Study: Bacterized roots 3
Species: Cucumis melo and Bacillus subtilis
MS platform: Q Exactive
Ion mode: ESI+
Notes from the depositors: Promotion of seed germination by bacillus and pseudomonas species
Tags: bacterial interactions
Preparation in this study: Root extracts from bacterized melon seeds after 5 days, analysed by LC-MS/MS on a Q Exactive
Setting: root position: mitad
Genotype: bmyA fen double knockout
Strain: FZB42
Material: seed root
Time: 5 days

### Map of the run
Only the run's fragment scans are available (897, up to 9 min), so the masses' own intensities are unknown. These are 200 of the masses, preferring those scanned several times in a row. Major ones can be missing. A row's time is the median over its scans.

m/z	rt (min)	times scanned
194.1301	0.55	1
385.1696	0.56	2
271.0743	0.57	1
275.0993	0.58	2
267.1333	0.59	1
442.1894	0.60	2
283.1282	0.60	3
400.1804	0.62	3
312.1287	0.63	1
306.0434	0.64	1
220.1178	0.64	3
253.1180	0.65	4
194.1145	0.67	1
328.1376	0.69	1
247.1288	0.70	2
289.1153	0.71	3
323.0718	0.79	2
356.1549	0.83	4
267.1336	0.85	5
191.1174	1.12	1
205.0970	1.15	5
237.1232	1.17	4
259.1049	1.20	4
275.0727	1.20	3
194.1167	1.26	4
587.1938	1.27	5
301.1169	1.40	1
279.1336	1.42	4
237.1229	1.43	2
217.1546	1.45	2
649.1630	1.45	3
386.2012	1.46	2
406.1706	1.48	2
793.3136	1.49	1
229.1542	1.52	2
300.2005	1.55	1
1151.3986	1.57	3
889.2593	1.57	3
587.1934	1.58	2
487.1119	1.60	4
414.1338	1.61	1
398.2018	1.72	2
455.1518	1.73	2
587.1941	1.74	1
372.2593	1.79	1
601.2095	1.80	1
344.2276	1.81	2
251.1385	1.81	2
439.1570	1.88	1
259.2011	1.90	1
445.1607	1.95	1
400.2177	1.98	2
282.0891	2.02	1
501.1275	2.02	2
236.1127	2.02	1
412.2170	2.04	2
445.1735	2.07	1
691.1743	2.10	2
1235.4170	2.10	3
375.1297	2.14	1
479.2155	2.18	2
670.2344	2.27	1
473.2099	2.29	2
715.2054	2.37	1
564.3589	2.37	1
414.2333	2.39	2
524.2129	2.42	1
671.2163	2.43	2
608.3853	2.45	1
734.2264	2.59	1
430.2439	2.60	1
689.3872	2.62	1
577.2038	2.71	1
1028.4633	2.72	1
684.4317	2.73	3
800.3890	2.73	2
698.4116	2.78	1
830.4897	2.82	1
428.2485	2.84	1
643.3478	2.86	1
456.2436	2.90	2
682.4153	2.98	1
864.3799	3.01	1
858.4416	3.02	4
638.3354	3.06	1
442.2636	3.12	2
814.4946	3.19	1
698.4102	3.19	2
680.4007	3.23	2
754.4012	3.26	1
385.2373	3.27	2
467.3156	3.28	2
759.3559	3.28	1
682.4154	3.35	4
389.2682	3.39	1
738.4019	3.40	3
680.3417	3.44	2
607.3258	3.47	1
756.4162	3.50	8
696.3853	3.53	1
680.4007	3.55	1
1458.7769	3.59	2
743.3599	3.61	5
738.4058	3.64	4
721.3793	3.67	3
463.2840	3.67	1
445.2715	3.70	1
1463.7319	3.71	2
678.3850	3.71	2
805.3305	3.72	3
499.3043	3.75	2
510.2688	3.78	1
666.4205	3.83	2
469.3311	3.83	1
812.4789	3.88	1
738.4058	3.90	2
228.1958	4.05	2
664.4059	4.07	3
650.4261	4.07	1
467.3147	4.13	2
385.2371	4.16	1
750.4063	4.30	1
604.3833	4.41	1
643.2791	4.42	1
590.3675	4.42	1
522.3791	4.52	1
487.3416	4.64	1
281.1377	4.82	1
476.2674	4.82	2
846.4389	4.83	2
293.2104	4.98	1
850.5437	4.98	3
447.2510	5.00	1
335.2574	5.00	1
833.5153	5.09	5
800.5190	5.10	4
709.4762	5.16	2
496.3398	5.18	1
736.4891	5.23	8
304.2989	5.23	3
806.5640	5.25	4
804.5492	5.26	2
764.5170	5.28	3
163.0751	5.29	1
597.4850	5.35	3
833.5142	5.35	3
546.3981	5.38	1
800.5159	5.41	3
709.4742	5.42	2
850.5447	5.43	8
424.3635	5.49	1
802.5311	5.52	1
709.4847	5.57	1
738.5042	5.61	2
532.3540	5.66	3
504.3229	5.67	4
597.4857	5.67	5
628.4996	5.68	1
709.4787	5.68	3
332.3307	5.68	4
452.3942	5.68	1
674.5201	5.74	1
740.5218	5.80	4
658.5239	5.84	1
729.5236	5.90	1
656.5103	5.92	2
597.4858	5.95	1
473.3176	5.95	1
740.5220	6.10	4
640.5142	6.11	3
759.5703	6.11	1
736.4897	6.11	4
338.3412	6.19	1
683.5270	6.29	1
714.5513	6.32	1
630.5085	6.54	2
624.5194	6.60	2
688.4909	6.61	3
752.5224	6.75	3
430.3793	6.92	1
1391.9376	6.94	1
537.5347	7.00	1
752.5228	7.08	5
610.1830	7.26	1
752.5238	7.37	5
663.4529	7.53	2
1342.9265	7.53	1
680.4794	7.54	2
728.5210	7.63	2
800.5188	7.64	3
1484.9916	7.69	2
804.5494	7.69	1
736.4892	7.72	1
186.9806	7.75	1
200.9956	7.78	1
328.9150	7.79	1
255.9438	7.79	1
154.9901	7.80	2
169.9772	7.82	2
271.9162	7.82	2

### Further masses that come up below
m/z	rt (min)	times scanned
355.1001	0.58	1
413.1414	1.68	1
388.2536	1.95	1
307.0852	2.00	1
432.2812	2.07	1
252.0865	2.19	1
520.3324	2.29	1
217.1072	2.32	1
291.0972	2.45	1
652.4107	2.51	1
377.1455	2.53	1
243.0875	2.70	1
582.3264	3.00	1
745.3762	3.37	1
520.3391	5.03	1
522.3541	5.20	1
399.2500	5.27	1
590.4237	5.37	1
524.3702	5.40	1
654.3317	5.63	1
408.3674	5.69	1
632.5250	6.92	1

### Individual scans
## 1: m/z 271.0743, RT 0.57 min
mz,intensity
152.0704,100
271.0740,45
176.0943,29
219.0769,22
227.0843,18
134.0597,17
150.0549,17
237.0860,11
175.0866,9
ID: [M+H]+ of C11H14N2O4S; best candidate, uncertain: Cc1ncc(CO)c(C2NC(C(=O)O)CS2)c1O.
Assigned peaks: 134.0597: C8H8NO+ | 150.0549: C8H8NO2+ | 152.0704: C8H10NO2+ | 175.0866: C10H11N2O+ (CH4O3S lost) | 176.0943: C10H12N2O+• | 219.0769: C11H11N2O3+ | 227.0843: C10H15N2O2S+ (CO2 lost) | 237.0860: C11H13N2O4+ (H2S lost) | 271.0740: precursor
Structure candidates for C11H14N2O4S [M+H]+, most likely first: 0.55 Cc1ncc(CO)c(C2NC(C(=O)O)CS2)c1O | 0.07 Cc1ncc(CO)c(C=NC(CS)C(=O)O)c1O (in silico) | 0.38 something else

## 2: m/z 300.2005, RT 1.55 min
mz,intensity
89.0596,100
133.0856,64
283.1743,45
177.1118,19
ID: Hexaethylene glycol, OCCOCCOCCOCCOCCOCCO; C12H26O7, [M+NH4]+. No standard was run.
Assigned peaks: 89.0596: C4H9O2+ (piece *CCOCCO) | 133.0856: C6H13O3+ (piece *CCOCCOCCO) | 283.1743: C12H27O7+ (NH3 lost)
Structure candidates for C12H26O7 [M+NH4]+, most likely first: 0.95 Hexaethylene glycol, OCCOCCOCCOCCOCCOCCO | 0.05 something else

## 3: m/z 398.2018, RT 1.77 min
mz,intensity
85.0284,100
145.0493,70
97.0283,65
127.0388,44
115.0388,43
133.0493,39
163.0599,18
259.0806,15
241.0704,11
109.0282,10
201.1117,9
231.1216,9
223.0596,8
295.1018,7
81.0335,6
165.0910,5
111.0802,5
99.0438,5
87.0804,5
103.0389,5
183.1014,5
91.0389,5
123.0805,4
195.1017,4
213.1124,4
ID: Tentatively C=C(C)CCOC1OC(COC2OCC(O)C(O)C2O)C(O)C(O)C1O or a related isomer (C16H28O10, [M+NH4]+). Class: Fatty Acyls.
Assigned peaks: 81.0335: C5H5O+ | 85.0284: C4H5O2+ | 87.0804: C5H11O+ | 91.0389: C3H7O3+ | 97.0283: C5H5O2+ | 99.0438: C5H7O2+ | 103.0389: C4H7O3+ | 109.0282: C6H5O2+ | 111.0802: C7H11O+ | 115.0388: C5H7O3+ | 123.0805: C8H11O+ | 127.0388: C6H7O3+ | 133.0493: C5H9O4+ | 145.0493: C6H9O4+ | 163.0599: C6H11O5+ | 165.0910: C10H13O2+ | 183.1014: C10H15O3+ | 195.1017: C11H15O3+ | 201.1117: C10H17O4+ | 213.1124: C11H17O4+ | 231.1216: C11H19O5+ | 295.1018: C11H19O9+
Structure candidates for C16H28O10 [M+NH4]+, most likely first: 0.08 C=C(C)CCOC1OC(COC2OCC(O)C(O)C2O)C(O)C(O)C1O | 0.05 C=C(C)CCOC1OC(COC2OC(CO)C(O)C2O)C(O)C(O)C1O | 0.05 CCC=CCOC1OC(COC2OCC(O)C(O)C2O)C(O)C(O)C1O | 0.82 something else

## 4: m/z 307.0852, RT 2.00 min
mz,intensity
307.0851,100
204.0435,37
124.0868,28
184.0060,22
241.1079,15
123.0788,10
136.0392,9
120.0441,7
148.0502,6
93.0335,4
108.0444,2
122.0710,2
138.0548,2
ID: Likely Cc1cc(C)nc(NS(=O)(=O)c2ccc(NC=O)cc2)n1 (C13H14N4O3S, [M+H]+). Class: Benzene and substituted derivatives.
Assigned peaks: 93.0335: C6H5O+ | 108.0444: C6H6NO+ | 120.0441: C7H6NO+ (piece *c1ccc(NC=O)cc1) | 122.0710: C6H8N3+ (piece *Nc1nc(C)cc(C)n1) | 123.0788: C6H9N3+• | 124.0868: C6H10N3+ (piece *Nc1nc(C)cc(C)n1) | 136.0392: C7H6NO2+ | 138.0548: C7H8NO2+ | 148.0502: C7H6N3O+ | 184.0060: C7H6NO3S+ (piece *S(=O)(=O)c1ccc(NC=O)cc1) | 204.0435: C6H10N3O3S+ | 241.1079: C13H13N4O+ (H2O2S lost) | 307.0851: precursor
Structure candidates for C13H14N4O3S [M+H]+, most likely first: 0.73 Cc1cc(C)nc(NS(=O)(=O)c2ccc(NC=O)cc2)n1 | 0.27 something else

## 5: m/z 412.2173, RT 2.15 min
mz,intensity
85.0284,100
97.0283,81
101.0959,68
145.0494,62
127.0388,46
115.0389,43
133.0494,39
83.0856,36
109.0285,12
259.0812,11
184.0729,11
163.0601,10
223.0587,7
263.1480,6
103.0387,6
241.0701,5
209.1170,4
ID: Tentative: 3-Hexenylvicianoside (C17H30O10, [M+NH4]+), CCC=CCCOC1OC(COC2OCC(O)C(O)C2O)C(O)C(O)C1O, or a close isomer.
Assigned peaks: 83.0856: C6H11+ | 85.0284: C4H5O2+ | 97.0283: C5H5O2+ | 101.0959: C6H13O+ | 103.0387: C4H7O3+ | 109.0285: C6H5O2+ | 115.0389: C5H7O3+ | 127.0388: C6H7O3+ | 133.0494: C5H9O4+ | 145.0494: C6H9O4+ | 163.0601: C6H11O5+ | 209.1170: C12H17O3+ | 223.0587: C11H11O5+ | 263.1480: C12H23O6+

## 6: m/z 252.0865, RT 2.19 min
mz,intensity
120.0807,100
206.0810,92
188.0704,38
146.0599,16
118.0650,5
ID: Likely n-carboxyacetyl-d-phenylalanine, O=C(O)CC(=O)NC(Cc1ccccc1)C(=O)O (C12H13NO5, [M+H]+).
Assigned peaks: 118.0650: C8H8N+ | 120.0807: C8H10N+ phenylalanine immonium | 146.0599: C9H8NO+ | 188.0704: C11H10NO2+ (CH2O2 + H2O lost) | 206.0810: C11H12NO3+ (CH2O2 lost)
Structure candidates for C12H13NO5 [M+H]+, most likely first: 0.75 n-carboxyacetyl-d-phenylalanine, O=C(O)CC(=O)NC(Cc1ccccc1)C(=O)O | 0.25 something else

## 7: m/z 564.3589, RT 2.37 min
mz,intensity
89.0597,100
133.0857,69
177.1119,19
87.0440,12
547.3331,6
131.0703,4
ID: C24H50O13, seen as [M+NH4]+. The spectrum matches dodecaethylene glycol, OCCOCCOCCOCCOCCOCCOCCOCCOCCOCCOCCOCCO (MSI level 2).
Assigned peaks: 87.0440: C4H7O2+ | 89.0597: C4H9O2+ (piece *CCOCCO) | 131.0703: C6H11O3+ | 133.0857: C6H13O3+ (piece *CCOCCOCCO) | 177.1119: C8H17O4+ (piece *CCOCCOCCOCCO) | 547.3331: C24H51O13+ (NH3 lost)

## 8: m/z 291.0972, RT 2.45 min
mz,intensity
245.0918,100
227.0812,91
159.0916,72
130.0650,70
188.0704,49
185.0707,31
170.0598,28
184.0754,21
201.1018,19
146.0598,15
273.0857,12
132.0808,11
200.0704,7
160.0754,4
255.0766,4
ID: [M+H]+ of C14H14N2O5; best candidate, uncertain: Malonyltryptophan, O=C(O)CC(=O)NC(Cc1c[nH]c2ccccc12)C(=O)O.
Assigned peaks: 130.0650: C9H8N+ | 132.0808: C9H10N+ | 146.0598: C9H8NO+ | 159.0916: C10H11N2+ | 160.0754: C10H10NO+ | 170.0598: C11H8NO+ | 184.0754: C12H10NO+ | 185.0707: C11H9N2O+ | 188.0704: C11H10NO2+ | 200.0704: C12H10NO2+ (C2H5NO3 lost) | 201.1018: C12H13N2O+ (C2H2O4 lost) | 227.0812: C13H11N2O2+ (CH2O2 + H2O lost) | 245.0918: C13H13N2O3+ (CH2O2 lost) | 255.0766: C14H11N2O3+ (2 H2O lost) | 273.0857: C14H13N2O4+ (H2O lost)
Structure candidates for C14H14N2O5 [M+H]+, most likely first: 0.68 Malonyltryptophan, O=C(O)CC(=O)NC(Cc1c[nH]c2ccccc12)C(=O)O | 0.32 something else

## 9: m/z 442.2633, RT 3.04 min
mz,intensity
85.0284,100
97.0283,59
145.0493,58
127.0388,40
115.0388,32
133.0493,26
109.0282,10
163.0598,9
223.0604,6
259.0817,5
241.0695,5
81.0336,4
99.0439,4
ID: Neutral formula C19H36O10 ([M+NH4]+); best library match 2-octoxy-6-[[(2S,3R,4S,5R)-3,4,5-trihydroxyoxan-2-yl]oxymethyl]oxane-3,4,5-triol, SMILES CCCCCCCCOC1OC(COC2OCC(O)C(O)C2O)C(O)C(O)C1O. A positional isomer or stereoisomer could give the same spectrum.
Assigned peaks: 81.0336: C5H5O+ | 85.0284: C4H5O2+ | 97.0283: C5H5O2+ | 99.0439: C5H7O2+ | 109.0282: C6H5O2+ | 115.0388: C5H7O3+ | 127.0388: C6H7O3+ | 133.0493: C5H9O4+ | 145.0493: C6H9O4+ | 163.0598: C6H11O5+ | 223.0604: C11H11O5+ | 241.0695: C11H13O6+

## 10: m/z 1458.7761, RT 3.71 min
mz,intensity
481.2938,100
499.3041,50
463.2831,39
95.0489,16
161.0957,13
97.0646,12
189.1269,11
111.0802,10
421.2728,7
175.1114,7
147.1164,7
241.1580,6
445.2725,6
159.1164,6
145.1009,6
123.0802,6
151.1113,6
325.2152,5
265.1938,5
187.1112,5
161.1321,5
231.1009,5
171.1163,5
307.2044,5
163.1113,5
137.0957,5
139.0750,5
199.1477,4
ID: Tentatively Cucurbitacin B 2-O-beta-D-glucoside, CC(=O)OC(C)(C)C=CC(=O)C(C)(O)C1C(O)CC2(C)C3CC=C4C(CC(OC5OC(CO)C(O)C(O)C5O)C(=O)C4(C)C)C3(C)C(=O)CC12C or a related isomer (C38H56O13, [2M+NH4]+). Class: Steroids and steroid derivatives. Another ion of the same compound would help confirm this.
Assigned peaks: 95.0489: C6H7O+ | 97.0646: C6H9O+ | 111.0802: C7H11O+ | 123.0802: C8H11O+ | 137.0957: C9H13O+ | 139.0750: C8H11O2+ | 145.1009: C11H13+ | 147.1164: C11H15+ | 151.1113: C10H15O+ | 159.1164: C12H15+ | 161.0957: C11H13O+ | 161.1321: C12H17+ | 163.1113: C11H15O+ | 171.1163: C13H15+ | 175.1114: C12H15O+ | 187.1112: C13H15O+ | 189.1269: C13H17O+ | 199.1477: C15H19+ | 231.1009: C14H15O3+ | 241.1580: C17H21O+ | 265.1938: C20H25+ | 307.2044: C22H27O+ | 325.2152: C22H29O2+ | 421.2728: C28H37O3+ | 445.2725: C30H37O3+ | 463.2831: C30H39O4+ | 481.2938: C30H41O5+ | 499.3041: C30H43O6+

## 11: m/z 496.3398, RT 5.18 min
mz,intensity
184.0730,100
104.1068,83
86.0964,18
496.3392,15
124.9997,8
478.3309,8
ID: [M+H]+ of LPC 16:0, C24H50NO7P (rule-based lipid annotation). The spectrum gives chain length, not branching or attachment site.
Assigned peaks: 86.0964: C5H12N+ | 104.1068: C5H14NO+ | 124.9997: C2H6O4P+ | 184.0730: C5H15NO4P+ | 478.3309: C24H49NO6P+ (H2O lost) | 496.3392: precursor

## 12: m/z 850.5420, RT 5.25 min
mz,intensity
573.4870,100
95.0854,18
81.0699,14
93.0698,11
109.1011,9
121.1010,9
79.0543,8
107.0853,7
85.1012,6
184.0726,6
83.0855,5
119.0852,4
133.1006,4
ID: [M+NH4]+ of PI 34:3, C43H77O13P (rule-based lipid annotation). Sum composition; the individual chains are not resolved.
Assigned peaks: 79.0543: C6H7+ | 81.0699: C6H9+ | 83.0855: C6H11+ | 85.1012: C6H13+ | 93.0698: C7H9+ | 95.0854: C7H11+ | 107.0853: C8H11+ | 109.1011: C8H13+ | 119.0852: C9H11+ | 121.1010: C9H13+ | 133.1006: C10H13+ | 573.4870: C37H65O4+

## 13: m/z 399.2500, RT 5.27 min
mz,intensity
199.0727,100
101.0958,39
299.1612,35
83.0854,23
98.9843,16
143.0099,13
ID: Level 2: Tri(butoxyethyl)phosphate | C18H39O7P | [M+H]+ | CCCCOCCOP(=O)(OCCOCCCC)OCCOCCCC.
Assigned peaks: 83.0854: C6H11+ | 98.9843: H4O4P+ | 101.0958: C6H13O+ (piece *CCOCCCC) | 143.0099: C2H8O5P+ | 199.0727: C6H16O5P+ | 299.1612: C12H28O6P+ (piece *OP(=O)(OCCOCCCC)OCCOCCCC)

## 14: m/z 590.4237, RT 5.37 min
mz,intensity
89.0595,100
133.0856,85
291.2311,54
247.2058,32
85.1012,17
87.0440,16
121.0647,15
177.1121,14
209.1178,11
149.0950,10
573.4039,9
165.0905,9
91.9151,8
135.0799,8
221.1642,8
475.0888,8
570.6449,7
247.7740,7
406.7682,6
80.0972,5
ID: Tentatively CCCCCCCCCc1ccc(OCCOCCOCCOCCOCCOCCOCCOCCO)cc1 or a related isomer (C31H56O9, [M+NH4]+). Class: Phenol ethers.
Assigned peaks: 85.1012: C6H13+ | 87.0440: C4H7O2+ | 121.0647: C8H9O+ | 135.0799: C9H11O+ | 149.0950: C10H13O+ | 165.0905: C10H13O2+ | 209.1178: C12H17O3+ | 247.2058: C17H27O+ | 291.2311: C19H31O2+
Structure candidates for C31H56O9 [M+NH4]+, most likely first: 0.30 CCCCCCCCCc1ccc(OCCOCCOCCOCCOCCOCCOCCOCCO)cc1 | 0.20 CCCCCCC(C)(C)c1ccc(OCCOCCOCCOCCOCCOCCOCCOCCO)cc1 | 0.50 something else

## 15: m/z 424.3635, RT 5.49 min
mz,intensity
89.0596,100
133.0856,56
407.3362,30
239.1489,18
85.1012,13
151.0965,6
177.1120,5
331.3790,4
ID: [M+NH4]+ of C22H46O6; probably Laureth-5, CCCCCCCCCCCCOCCOCCOCCOCCOCCO or a near isomer.
Assigned peaks: 85.1012: C6H13+ | 151.0965: C6H15O4+ | 239.1489: C10H23O6+ | 407.3362: C22H47O6+ (NH3 lost)

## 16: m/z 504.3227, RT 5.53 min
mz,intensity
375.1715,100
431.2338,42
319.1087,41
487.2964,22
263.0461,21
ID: [M+NH4]+ of C29H43O4P; best candidate, uncertain: CC(C)(C)c1cc2c(c(C(C)(C)C)c1)OP(=O)(O)Oc1c(cc(C(C)(C)C)cc1C(C)(C)C)C2.
Assigned peaks: 263.0461: C13H12O4P+ | 319.1087: C17H20O4P+ | 375.1715: C21H28O4P+ | 431.2338: C25H36O4P+ (C4H11N lost) | 487.2964: C29H44O4P+ (NH3 lost)
Structure candidates for C29H43O4P [M+NH4]+, most likely first: 0.63 CC(C)(C)c1cc2c(c(C(C)(C)C)c1)OP(=O)(O)Oc1c(cc(C(C)(C)C)cc1C(C)(C)C)C2 | 0.37 something else

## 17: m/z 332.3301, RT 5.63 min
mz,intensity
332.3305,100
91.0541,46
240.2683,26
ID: Benzyl-dimethyl-tetradecylammonium, CCCCCCCCCCCCCC[N+](C)(C)Cc1ccccc1 or a close isomer (C23H42N, [M]+). Class: Benzene and substituted derivatives.
Assigned peaks: 91.0541: C7H7+ | 240.2683: C16H34N+ (C7H8 lost) | 332.3305: precursor

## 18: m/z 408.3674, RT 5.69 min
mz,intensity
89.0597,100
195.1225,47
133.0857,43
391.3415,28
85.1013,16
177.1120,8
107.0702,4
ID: Tentatively 2-[2-[2-(2-tetradecoxyethoxy)ethoxy]ethoxy]ethanol, CCCCCCCCCCCCCCOCCOCCOCCOCCO or a related isomer (C22H46O5, [M+NH4]+).
Assigned peaks: 85.1013: C6H13+ | 107.0702: C4H11O3+ | 195.1225: C8H19O5+ | 391.3415: C22H47O5+ (NH3 lost)

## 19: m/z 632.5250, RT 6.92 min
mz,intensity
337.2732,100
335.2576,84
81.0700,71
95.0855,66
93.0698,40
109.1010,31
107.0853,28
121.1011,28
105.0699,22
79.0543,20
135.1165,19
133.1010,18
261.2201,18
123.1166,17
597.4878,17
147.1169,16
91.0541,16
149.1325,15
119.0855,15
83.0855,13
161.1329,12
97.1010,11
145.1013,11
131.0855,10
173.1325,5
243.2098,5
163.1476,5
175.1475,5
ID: Level 3: DG 18:2_18:3 | C39H66O5 | [M+NH4]+.
Assigned peaks: 79.0543: C6H7+ | 81.0700: C6H9+ | 83.0855: C6H11+ | 91.0541: C7H7+ | 93.0698: C7H9+ | 95.0855: C7H11+ | 97.1010: C7H13+ | 105.0699: C8H9+ | 107.0853: C8H11+ | 109.1010: C8H13+ | 119.0855: C9H11+ | 121.1011: C9H13+ | 123.1166: C9H15+ | 131.0855: C10H11+ | 133.1010: C10H13+ | 135.1165: C10H15+ | 145.1013: C11H13+ | 147.1169: C11H15+ | 149.1325: C11H17+ | 161.1329: C12H17+ | 163.1476: C12H19+ | 173.1325: C13H17+ | 175.1475: C13H19+ | 243.2098: C18H27+ | 261.2201: C18H29O+ | 335.2576: C21H35O3+ | 337.2732: C21H37O3+ | 597.4878: C39H65O4+ (H2O + NH3 lost)

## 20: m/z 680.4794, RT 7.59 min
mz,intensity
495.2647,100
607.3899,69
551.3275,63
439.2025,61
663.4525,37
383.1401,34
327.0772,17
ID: Likely Tris(2,4-di-tert-butylphenyl)phosphate, CC(C)(C)c1ccc(OP(=O)(Oc2ccc(C(C)(C)C)cc2C(C)(C)C)Oc2ccc(C(C)(C)C)cc2C(C)(C)C)c(C(C)(C)C)c1 (C42H63O4P, [M+NH4]+).
Assigned peaks: 327.0772: C18H16O4P+ | 383.1401: C22H24O4P+ | 439.2025: C26H32O4P+ | 495.2647: C30H40O4P+ | 551.3275: C34H48O4P+ | 607.3899: C38H56O4P+ (C4H11N lost) | 663.4525: C42H64O4P+ (NH3 lost)
Structure candidates for C42H63O4P [M+NH4]+, most likely first: 0.84 Tris(2,4-di-tert-butylphenyl)phosphate, CC(C)(C)c1ccc(OP(=O)(Oc2ccc(C(C)(C)C)cc2C(C)(C)C)Oc2ccc(C(C)(C)C)cc2C(C)(C)C)c(C(C)(C)C)c1 | 0.16 something else

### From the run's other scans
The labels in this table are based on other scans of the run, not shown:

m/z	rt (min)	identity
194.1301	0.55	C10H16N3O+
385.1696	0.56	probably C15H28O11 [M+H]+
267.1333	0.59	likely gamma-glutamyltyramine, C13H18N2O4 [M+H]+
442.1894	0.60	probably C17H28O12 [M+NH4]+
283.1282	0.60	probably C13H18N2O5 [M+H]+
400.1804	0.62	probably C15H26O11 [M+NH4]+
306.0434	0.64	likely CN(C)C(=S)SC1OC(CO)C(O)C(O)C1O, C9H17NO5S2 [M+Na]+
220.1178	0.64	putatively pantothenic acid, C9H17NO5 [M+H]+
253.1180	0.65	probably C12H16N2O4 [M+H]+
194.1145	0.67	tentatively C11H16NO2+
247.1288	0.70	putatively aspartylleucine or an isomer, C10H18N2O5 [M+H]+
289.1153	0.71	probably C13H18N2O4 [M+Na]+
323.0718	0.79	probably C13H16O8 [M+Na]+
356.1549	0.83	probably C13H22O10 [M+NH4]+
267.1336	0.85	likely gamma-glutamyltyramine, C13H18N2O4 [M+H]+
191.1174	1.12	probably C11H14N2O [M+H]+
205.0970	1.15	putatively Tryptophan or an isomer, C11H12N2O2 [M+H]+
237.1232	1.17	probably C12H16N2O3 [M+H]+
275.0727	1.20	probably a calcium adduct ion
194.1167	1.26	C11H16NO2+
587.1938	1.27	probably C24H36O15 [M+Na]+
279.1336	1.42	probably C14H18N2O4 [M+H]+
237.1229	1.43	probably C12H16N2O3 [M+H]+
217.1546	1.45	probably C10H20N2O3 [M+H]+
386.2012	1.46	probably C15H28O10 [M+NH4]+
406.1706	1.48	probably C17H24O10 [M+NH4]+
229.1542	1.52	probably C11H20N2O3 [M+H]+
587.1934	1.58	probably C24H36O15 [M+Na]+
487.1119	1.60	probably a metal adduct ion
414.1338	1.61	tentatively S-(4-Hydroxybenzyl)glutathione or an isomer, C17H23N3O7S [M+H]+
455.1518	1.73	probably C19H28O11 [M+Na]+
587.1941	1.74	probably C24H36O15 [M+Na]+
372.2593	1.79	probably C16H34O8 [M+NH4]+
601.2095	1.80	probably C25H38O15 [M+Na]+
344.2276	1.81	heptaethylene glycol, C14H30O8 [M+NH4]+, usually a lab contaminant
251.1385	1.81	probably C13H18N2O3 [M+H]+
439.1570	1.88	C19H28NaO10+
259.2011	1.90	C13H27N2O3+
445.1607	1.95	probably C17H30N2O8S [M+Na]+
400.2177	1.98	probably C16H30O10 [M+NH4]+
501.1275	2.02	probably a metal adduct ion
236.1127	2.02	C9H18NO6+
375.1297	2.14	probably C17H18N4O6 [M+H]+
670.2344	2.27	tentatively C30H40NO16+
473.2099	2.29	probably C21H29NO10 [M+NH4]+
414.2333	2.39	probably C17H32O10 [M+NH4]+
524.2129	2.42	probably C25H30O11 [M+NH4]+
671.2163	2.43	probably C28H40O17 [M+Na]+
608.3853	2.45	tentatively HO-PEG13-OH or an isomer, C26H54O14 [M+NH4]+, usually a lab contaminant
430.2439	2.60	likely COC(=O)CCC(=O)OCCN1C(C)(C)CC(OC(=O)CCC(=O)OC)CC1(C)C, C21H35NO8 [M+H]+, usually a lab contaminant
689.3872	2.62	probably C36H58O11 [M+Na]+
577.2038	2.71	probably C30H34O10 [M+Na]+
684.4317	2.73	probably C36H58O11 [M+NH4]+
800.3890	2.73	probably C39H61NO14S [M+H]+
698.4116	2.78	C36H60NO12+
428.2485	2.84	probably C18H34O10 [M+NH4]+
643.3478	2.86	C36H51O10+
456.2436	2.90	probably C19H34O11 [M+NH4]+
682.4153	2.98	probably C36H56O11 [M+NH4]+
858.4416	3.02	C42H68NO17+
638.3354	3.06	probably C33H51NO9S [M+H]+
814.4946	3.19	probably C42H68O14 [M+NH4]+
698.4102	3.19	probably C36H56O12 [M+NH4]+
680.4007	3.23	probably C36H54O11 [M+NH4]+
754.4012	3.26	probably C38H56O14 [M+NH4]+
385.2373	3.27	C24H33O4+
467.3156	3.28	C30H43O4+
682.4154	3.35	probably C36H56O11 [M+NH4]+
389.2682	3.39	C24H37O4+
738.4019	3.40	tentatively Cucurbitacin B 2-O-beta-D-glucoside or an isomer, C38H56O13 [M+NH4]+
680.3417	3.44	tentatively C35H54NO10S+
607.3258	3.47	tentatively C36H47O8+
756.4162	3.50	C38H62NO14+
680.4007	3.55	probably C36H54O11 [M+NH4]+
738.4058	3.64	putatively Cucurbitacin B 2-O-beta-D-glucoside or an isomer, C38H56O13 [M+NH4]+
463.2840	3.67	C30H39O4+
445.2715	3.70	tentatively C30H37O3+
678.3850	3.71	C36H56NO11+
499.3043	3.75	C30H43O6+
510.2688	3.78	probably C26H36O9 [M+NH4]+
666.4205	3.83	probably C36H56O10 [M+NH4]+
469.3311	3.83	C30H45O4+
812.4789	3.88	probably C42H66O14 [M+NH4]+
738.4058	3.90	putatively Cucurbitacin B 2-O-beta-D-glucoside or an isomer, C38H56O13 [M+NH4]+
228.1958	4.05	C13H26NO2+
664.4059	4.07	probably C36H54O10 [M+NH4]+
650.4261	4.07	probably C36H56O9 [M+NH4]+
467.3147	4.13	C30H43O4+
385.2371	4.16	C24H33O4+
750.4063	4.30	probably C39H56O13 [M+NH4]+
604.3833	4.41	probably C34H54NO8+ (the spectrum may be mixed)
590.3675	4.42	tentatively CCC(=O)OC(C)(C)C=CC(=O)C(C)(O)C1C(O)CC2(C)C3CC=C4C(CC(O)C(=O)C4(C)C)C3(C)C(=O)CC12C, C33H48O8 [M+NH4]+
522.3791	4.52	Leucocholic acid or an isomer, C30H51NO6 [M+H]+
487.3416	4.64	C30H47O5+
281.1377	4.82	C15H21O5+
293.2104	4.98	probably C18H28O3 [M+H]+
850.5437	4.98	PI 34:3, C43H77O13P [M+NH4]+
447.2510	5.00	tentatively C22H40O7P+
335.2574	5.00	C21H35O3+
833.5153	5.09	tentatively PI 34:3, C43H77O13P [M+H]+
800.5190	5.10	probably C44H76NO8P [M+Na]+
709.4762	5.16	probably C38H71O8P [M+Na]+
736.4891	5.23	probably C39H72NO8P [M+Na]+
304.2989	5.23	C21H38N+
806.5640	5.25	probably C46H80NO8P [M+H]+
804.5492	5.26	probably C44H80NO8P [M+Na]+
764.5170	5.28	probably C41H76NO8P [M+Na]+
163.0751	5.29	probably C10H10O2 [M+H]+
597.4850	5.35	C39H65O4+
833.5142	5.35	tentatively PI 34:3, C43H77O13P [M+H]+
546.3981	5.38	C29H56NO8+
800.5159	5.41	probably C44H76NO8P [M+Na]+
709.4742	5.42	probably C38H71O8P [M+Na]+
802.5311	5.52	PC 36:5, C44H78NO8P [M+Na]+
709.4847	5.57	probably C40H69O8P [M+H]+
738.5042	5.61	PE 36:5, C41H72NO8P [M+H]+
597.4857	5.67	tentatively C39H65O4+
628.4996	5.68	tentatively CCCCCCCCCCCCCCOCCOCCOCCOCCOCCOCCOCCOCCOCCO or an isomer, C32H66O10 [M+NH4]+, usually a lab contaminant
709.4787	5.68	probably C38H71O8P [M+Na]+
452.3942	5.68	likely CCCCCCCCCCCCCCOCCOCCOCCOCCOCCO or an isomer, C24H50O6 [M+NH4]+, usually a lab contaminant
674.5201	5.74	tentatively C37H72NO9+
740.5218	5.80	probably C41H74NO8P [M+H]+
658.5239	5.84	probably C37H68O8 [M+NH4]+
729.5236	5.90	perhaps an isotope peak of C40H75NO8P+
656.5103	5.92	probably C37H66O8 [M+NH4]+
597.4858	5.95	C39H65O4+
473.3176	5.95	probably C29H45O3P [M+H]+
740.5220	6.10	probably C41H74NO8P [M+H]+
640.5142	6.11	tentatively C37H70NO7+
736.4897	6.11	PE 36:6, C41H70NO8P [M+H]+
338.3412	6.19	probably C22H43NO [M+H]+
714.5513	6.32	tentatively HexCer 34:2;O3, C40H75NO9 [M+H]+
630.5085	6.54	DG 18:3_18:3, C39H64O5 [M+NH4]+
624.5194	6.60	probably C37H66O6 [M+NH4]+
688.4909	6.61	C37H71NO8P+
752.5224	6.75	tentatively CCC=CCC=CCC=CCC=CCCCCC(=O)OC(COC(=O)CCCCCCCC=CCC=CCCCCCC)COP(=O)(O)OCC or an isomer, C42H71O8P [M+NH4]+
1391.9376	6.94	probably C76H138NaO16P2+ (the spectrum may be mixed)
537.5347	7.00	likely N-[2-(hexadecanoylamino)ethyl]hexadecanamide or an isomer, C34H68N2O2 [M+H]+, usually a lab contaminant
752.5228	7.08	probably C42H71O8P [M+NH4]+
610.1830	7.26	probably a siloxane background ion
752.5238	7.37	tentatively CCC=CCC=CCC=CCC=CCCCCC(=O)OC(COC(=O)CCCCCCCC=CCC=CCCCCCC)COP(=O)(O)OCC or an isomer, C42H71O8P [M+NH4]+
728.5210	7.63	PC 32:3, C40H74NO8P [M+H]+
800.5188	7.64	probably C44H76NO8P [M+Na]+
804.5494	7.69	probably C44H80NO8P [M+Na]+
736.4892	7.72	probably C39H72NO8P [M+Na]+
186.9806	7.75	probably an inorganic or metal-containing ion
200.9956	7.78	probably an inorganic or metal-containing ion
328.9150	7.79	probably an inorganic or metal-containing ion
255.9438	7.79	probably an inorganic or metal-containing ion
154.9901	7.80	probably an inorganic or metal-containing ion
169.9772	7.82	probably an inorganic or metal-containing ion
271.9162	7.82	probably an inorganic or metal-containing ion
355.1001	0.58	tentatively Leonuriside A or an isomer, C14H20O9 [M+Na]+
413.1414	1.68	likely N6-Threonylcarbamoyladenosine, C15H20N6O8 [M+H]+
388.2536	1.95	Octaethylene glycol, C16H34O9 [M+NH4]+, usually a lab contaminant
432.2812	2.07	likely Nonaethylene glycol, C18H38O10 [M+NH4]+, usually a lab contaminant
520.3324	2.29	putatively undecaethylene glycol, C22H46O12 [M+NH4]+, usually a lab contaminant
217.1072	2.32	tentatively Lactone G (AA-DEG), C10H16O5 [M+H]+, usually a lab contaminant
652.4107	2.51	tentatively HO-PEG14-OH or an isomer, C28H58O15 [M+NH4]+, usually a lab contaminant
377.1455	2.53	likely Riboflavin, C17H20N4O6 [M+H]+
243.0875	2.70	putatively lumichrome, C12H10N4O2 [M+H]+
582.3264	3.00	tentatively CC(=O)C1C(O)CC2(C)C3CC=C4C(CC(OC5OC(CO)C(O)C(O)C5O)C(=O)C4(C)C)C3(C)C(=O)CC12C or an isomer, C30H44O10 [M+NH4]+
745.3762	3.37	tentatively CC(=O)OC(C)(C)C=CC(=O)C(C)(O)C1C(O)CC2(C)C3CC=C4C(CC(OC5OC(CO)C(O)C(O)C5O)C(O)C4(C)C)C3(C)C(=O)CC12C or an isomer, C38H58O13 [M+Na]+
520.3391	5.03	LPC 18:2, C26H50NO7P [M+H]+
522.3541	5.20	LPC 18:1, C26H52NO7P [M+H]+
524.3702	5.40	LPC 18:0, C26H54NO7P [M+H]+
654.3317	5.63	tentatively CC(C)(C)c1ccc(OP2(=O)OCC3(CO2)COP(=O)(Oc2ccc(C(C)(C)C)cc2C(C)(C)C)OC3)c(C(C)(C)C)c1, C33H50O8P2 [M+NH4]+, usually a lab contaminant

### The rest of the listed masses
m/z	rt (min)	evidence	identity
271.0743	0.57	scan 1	tentatively Cc1ncc(CO)c(C2NC(C(=O)O)CS2)c1O, C11H14N2O4S [M+H]+
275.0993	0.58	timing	probably [M+Na]+ of the molecule that gives 253.1180 (C12H16N2O4)
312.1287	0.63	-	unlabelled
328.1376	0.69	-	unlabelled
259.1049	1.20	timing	probably [M+Na]+ of the molecule that gives 237.1232 (C12H16N2O3)
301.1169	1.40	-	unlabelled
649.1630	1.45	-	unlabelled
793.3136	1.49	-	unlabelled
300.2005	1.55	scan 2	Hexaethylene glycol, C12H26O7 [M+NH4]+, usually a lab contaminant
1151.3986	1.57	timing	probably [2M+Na]+ of the molecule that gives 587.1934 (C24H36O15)
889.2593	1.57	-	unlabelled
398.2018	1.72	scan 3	tentatively C=C(C)CCOC1OC(COC2OCC(O)C(O)C2O)C(O)C(O)C1O or an isomer, C16H28O10 [M+NH4]+
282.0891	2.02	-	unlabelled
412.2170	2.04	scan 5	tentatively 3-Hexenylvicianoside or an isomer, C17H30O10 [M+NH4]+
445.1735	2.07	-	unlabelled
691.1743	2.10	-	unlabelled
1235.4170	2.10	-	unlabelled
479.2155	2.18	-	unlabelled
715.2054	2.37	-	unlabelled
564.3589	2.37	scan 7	putatively dodecaethylene glycol, C24H50O13 [M+NH4]+, usually a lab contaminant
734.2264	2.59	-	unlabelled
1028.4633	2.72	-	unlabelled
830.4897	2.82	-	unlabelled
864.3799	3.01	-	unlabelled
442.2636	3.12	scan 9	putatively 2-octoxy-6-[[(2S,3R,4S,5R)-3,4,5-trihydroxyoxan-2-yl]oxymethyl]oxane-3,4,5-triol or an isomer, C19H36O10 [M+NH4]+
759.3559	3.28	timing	probably [M+Na]+ of the molecule that gives 754.4012 (C38H56O14)
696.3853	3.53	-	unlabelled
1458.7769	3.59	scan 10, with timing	probably [2M+NH4]+ of the molecule that gives 738.4058 (putatively Cucurbitacin B 2-O-beta-D-glucoside or an isomer)
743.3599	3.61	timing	probably [M+Na]+ of the molecule that gives 738.4058 (putatively Cucurbitacin B 2-O-beta-D-glucoside or an isomer)
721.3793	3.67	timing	probably [M+H]+ of the molecule that gives 738.4058 (putatively Cucurbitacin B 2-O-beta-D-glucoside or an isomer)
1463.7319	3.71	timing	probably [2M+Na]+ of the molecule that gives 738.4058 (putatively Cucurbitacin B 2-O-beta-D-glucoside or an isomer)
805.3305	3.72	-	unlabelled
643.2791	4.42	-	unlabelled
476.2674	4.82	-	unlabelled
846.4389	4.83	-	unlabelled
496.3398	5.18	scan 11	LPC 16:0, C24H50NO7P [M+H]+
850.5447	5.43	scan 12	PI 34:3, C43H77O13P [M+NH4]+
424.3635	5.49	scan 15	likely Laureth-5 or an isomer, C22H46O6 [M+NH4]+, usually a lab contaminant
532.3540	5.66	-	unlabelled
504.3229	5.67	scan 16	tentatively CC(C)(C)c1cc2c(c(C(C)(C)C)c1)OP(=O)(O)Oc1c(cc(C(C)(C)C)cc1C(C)(C)C)C2, C29H43O4P [M+NH4]+, usually a lab contaminant
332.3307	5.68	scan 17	Benzyl-dimethyl-tetradecylammonium or an isomer, C23H42N [M]+, usually a lab contaminant
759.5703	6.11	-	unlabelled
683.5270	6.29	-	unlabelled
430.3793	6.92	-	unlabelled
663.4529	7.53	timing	probably [M+H]+ of the molecule that gives 680.4794 (likely Tris(2,4-di-tert-butylphenyl)phosphate), usually a lab contaminant
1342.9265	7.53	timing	probably [2M+NH4]+ of the molecule that gives 680.4794 (likely Tris(2,4-di-tert-butylphenyl)phosphate), usually a lab contaminant
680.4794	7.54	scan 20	likely Tris(2,4-di-tert-butylphenyl)phosphate, C42H63O4P [M+NH4]+, usually a lab contaminant
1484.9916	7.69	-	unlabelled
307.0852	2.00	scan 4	likely Cc1cc(C)nc(NS(=O)(=O)c2ccc(NC=O)cc2)n1, C13H14N4O3S [M+H]+
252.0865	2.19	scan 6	likely n-carboxyacetyl-d-phenylalanine, C12H13NO5 [M+H]+
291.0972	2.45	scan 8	tentatively Malonyltryptophan, C14H14N2O5 [M+H]+
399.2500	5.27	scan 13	putatively Tri(butoxyethyl)phosphate, C18H39O7P [M+H]+, usually a lab contaminant
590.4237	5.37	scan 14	tentatively CCCCCCCCCc1ccc(OCCOCCOCCOCCOCCOCCOCCOCCO)cc1 or an isomer, C31H56O9 [M+NH4]+, usually a lab contaminant
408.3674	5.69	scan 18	tentatively 2-[2-[2-(2-tetradecoxyethoxy)ethoxy]ethoxy]ethanol or an isomer, C22H46O5 [M+NH4]+, usually a lab contaminant
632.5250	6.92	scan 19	DG 18:2_18:3, C39H66O5 [M+NH4]+

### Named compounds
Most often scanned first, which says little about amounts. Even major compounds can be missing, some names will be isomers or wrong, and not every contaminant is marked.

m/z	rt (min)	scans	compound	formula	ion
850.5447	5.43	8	PI 34:3	C43H77O13P	[M+NH4]+
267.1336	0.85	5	likely gamma-glutamyltyramine	C13H18N2O4	[M+H]+
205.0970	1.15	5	putatively Tryptophan or an isomer	C11H12N2O2	[M+H]+
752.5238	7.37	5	tentatively CCC=CCC=CCC=CCC=CCCCCC(=O)OC(COC(=O)CCCCCCCC=CCC=CCCCCCC)COP(=O)(O)OCC or an isomer	C42H71O8P	[M+NH4]+
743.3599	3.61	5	putatively Cucurbitacin B 2-O-beta-D-glucoside or an isomer	C38H56O13	probably [M+Na]+
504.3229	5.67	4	tentatively CC(C)(C)c1cc2c(c(C(C)(C)C)c1)OP(=O)(O)Oc1c(cc(C(C)(C)C)cc1C(C)(C)C)C2, usually a lab contaminant	C29H43O4P	[M+NH4]+
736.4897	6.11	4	PE 36:6	C41H70NO8P	[M+H]+
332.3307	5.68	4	Benzyl-dimethyl-tetradecylammonium or an isomer, usually a lab contaminant	C23H42N	[M]+
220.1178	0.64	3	putatively pantothenic acid	C9H17NO5	[M+H]+
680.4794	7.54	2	likely Tris(2,4-di-tert-butylphenyl)phosphate, usually a lab contaminant	C42H63O4P	[M+NH4]+
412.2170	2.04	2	tentatively 3-Hexenylvicianoside or an isomer	C17H30O10	[M+NH4]+
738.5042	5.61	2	PE 36:5	C41H72NO8P	[M+H]+
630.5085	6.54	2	DG 18:3_18:3	C39H64O5	[M+NH4]+
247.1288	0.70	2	putatively aspartylleucine or an isomer	C10H18N2O5	[M+H]+
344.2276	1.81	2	heptaethylene glycol, usually a lab contaminant	C14H30O8	[M+NH4]+
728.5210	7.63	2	PC 32:3	C40H74NO8P	[M+H]+
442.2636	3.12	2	putatively 2-octoxy-6-[[(2S,3R,4S,5R)-3,4,5-trihydroxyoxan-2-yl]oxymethyl]oxane-3,4,5-triol or an isomer	C19H36O10	[M+NH4]+
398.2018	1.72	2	tentatively C=C(C)CCOC1OC(COC2OCC(O)C(O)C2O)C(O)C(O)C1O or an isomer	C16H28O10	[M+NH4]+
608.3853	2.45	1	tentatively HO-PEG13-OH or an isomer, usually a lab contaminant	C26H54O14	[M+NH4]+
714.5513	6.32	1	tentatively HexCer 34:2;O3	C40H75NO9	[M+H]+
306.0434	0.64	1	likely CN(C)C(=S)SC1OC(CO)C(O)C(O)C1O	C9H17NO5S2	[M+Na]+
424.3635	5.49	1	likely Laureth-5 or an isomer, usually a lab contaminant	C22H46O6	[M+NH4]+
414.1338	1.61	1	tentatively S-(4-Hydroxybenzyl)glutathione or an isomer	C17H23N3O7S	[M+H]+
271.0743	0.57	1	tentatively Cc1ncc(CO)c(C2NC(C(=O)O)CS2)c1O	C11H14N2O4S	[M+H]+
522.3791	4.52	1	Leucocholic acid or an isomer	C30H51NO6	[M+H]+
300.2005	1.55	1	Hexaethylene glycol, usually a lab contaminant	C12H26O7	[M+NH4]+
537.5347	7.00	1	likely N-[2-(hexadecanoylamino)ethyl]hexadecanamide or an isomer, usually a lab contaminant	C34H68N2O2	[M+H]+
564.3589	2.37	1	putatively dodecaethylene glycol, usually a lab contaminant	C24H50O13	[M+NH4]+
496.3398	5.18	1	LPC 16:0	C24H50NO7P	[M+H]+
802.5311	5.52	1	PC 36:5	C44H78NO8P	[M+Na]+
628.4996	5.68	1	tentatively CCCCCCCCCCCCCCOCCOCCOCCOCCOCCOCCOCCOCCOCCO or an isomer, usually a lab contaminant	C32H66O10	[M+NH4]+
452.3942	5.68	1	likely CCCCCCCCCCCCCCOCCOCCOCCOCCOCCO or an isomer, usually a lab contaminant	C24H50O6	[M+NH4]+
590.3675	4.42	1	tentatively CCC(=O)OC(C)(C)C=CC(=O)C(C)(O)C1C(O)CC2(C)C3CC=C4C(CC(O)C(=O)C4(C)C)C3(C)C(=O)CC12C	C33H48O8	[M+NH4]+
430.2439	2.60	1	likely COC(=O)CCC(=O)OCCN1C(C)(C)CC(OC(=O)CCC(=O)OC)CC1(C)C, usually a lab contaminant	C21H35NO8	[M+H]+
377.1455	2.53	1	likely Riboflavin	C17H20N4O6	[M+H]+
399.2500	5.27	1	putatively Tri(butoxyethyl)phosphate, usually a lab contaminant	C18H39O7P	[M+H]+
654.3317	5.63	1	tentatively CC(C)(C)c1ccc(OP2(=O)OCC3(CO2)COP(=O)(Oc2ccc(C(C)(C)C)cc2C(C)(C)C)OC3)c(C(C)(C)C)c1, usually a lab contaminant	C33H50O8P2	[M+NH4]+
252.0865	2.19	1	likely n-carboxyacetyl-d-phenylalanine	C12H13NO5	[M+H]+
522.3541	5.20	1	LPC 18:1	C26H52NO7P	[M+H]+
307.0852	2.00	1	likely Cc1cc(C)nc(NS(=O)(=O)c2ccc(NC=O)cc2)n1	C13H14N4O3S	[M+H]+
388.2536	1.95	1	Octaethylene glycol, usually a lab contaminant	C16H34O9	[M+NH4]+
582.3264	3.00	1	tentatively CC(=O)C1C(O)CC2(C)C3CC=C4C(CC(OC5OC(CO)C(O)C(O)C5O)C(=O)C4(C)C)C3(C)C(=O)CC12C or an isomer	C30H44O10	[M+NH4]+
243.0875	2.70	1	putatively lumichrome	C12H10N4O2	[M+H]+
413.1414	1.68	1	likely N6-Threonylcarbamoyladenosine	C15H20N6O8	[M+H]+
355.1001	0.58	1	tentatively Leonuriside A or an isomer	C14H20O9	[M+Na]+
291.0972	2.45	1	tentatively Malonyltryptophan	C14H14N2O5	[M+H]+
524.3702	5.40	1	LPC 18:0	C26H54NO7P	[M+H]+
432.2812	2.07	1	likely Nonaethylene glycol, usually a lab contaminant	C18H38O10	[M+NH4]+
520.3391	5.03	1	LPC 18:2	C26H50NO7P	[M+H]+
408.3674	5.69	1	tentatively 2-[2-[2-(2-tetradecoxyethoxy)ethoxy]ethoxy]ethanol or an isomer, usually a lab contaminant	C22H46O5	[M+NH4]+
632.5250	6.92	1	DG 18:2_18:3	C39H66O5	[M+NH4]+
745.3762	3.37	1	tentatively CC(=O)OC(C)(C)C=CC(=O)C(C)(O)C1C(O)CC2(C)C3CC=C4C(CC(OC5OC(CO)C(O)C(O)C5O)C(O)C4(C)C)C3(C)C(=O)CC12C or an isomer	C38H58O13	[M+Na]+
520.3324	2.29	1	putatively undecaethylene glycol, usually a lab contaminant	C22H46O12	[M+NH4]+
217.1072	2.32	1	tentatively Lactone G (AA-DEG), usually a lab contaminant	C10H16O5	[M+H]+
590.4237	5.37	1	tentatively CCCCCCCCCc1ccc(OCCOCCOCCOCCOCCOCCOCCOCCO)cc1 or an isomer, usually a lab contaminant	C31H56O9	[M+NH4]+
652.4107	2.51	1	tentatively HO-PEG14-OH or an isomer, usually a lab contaminant	C28H58O15	[M+NH4]+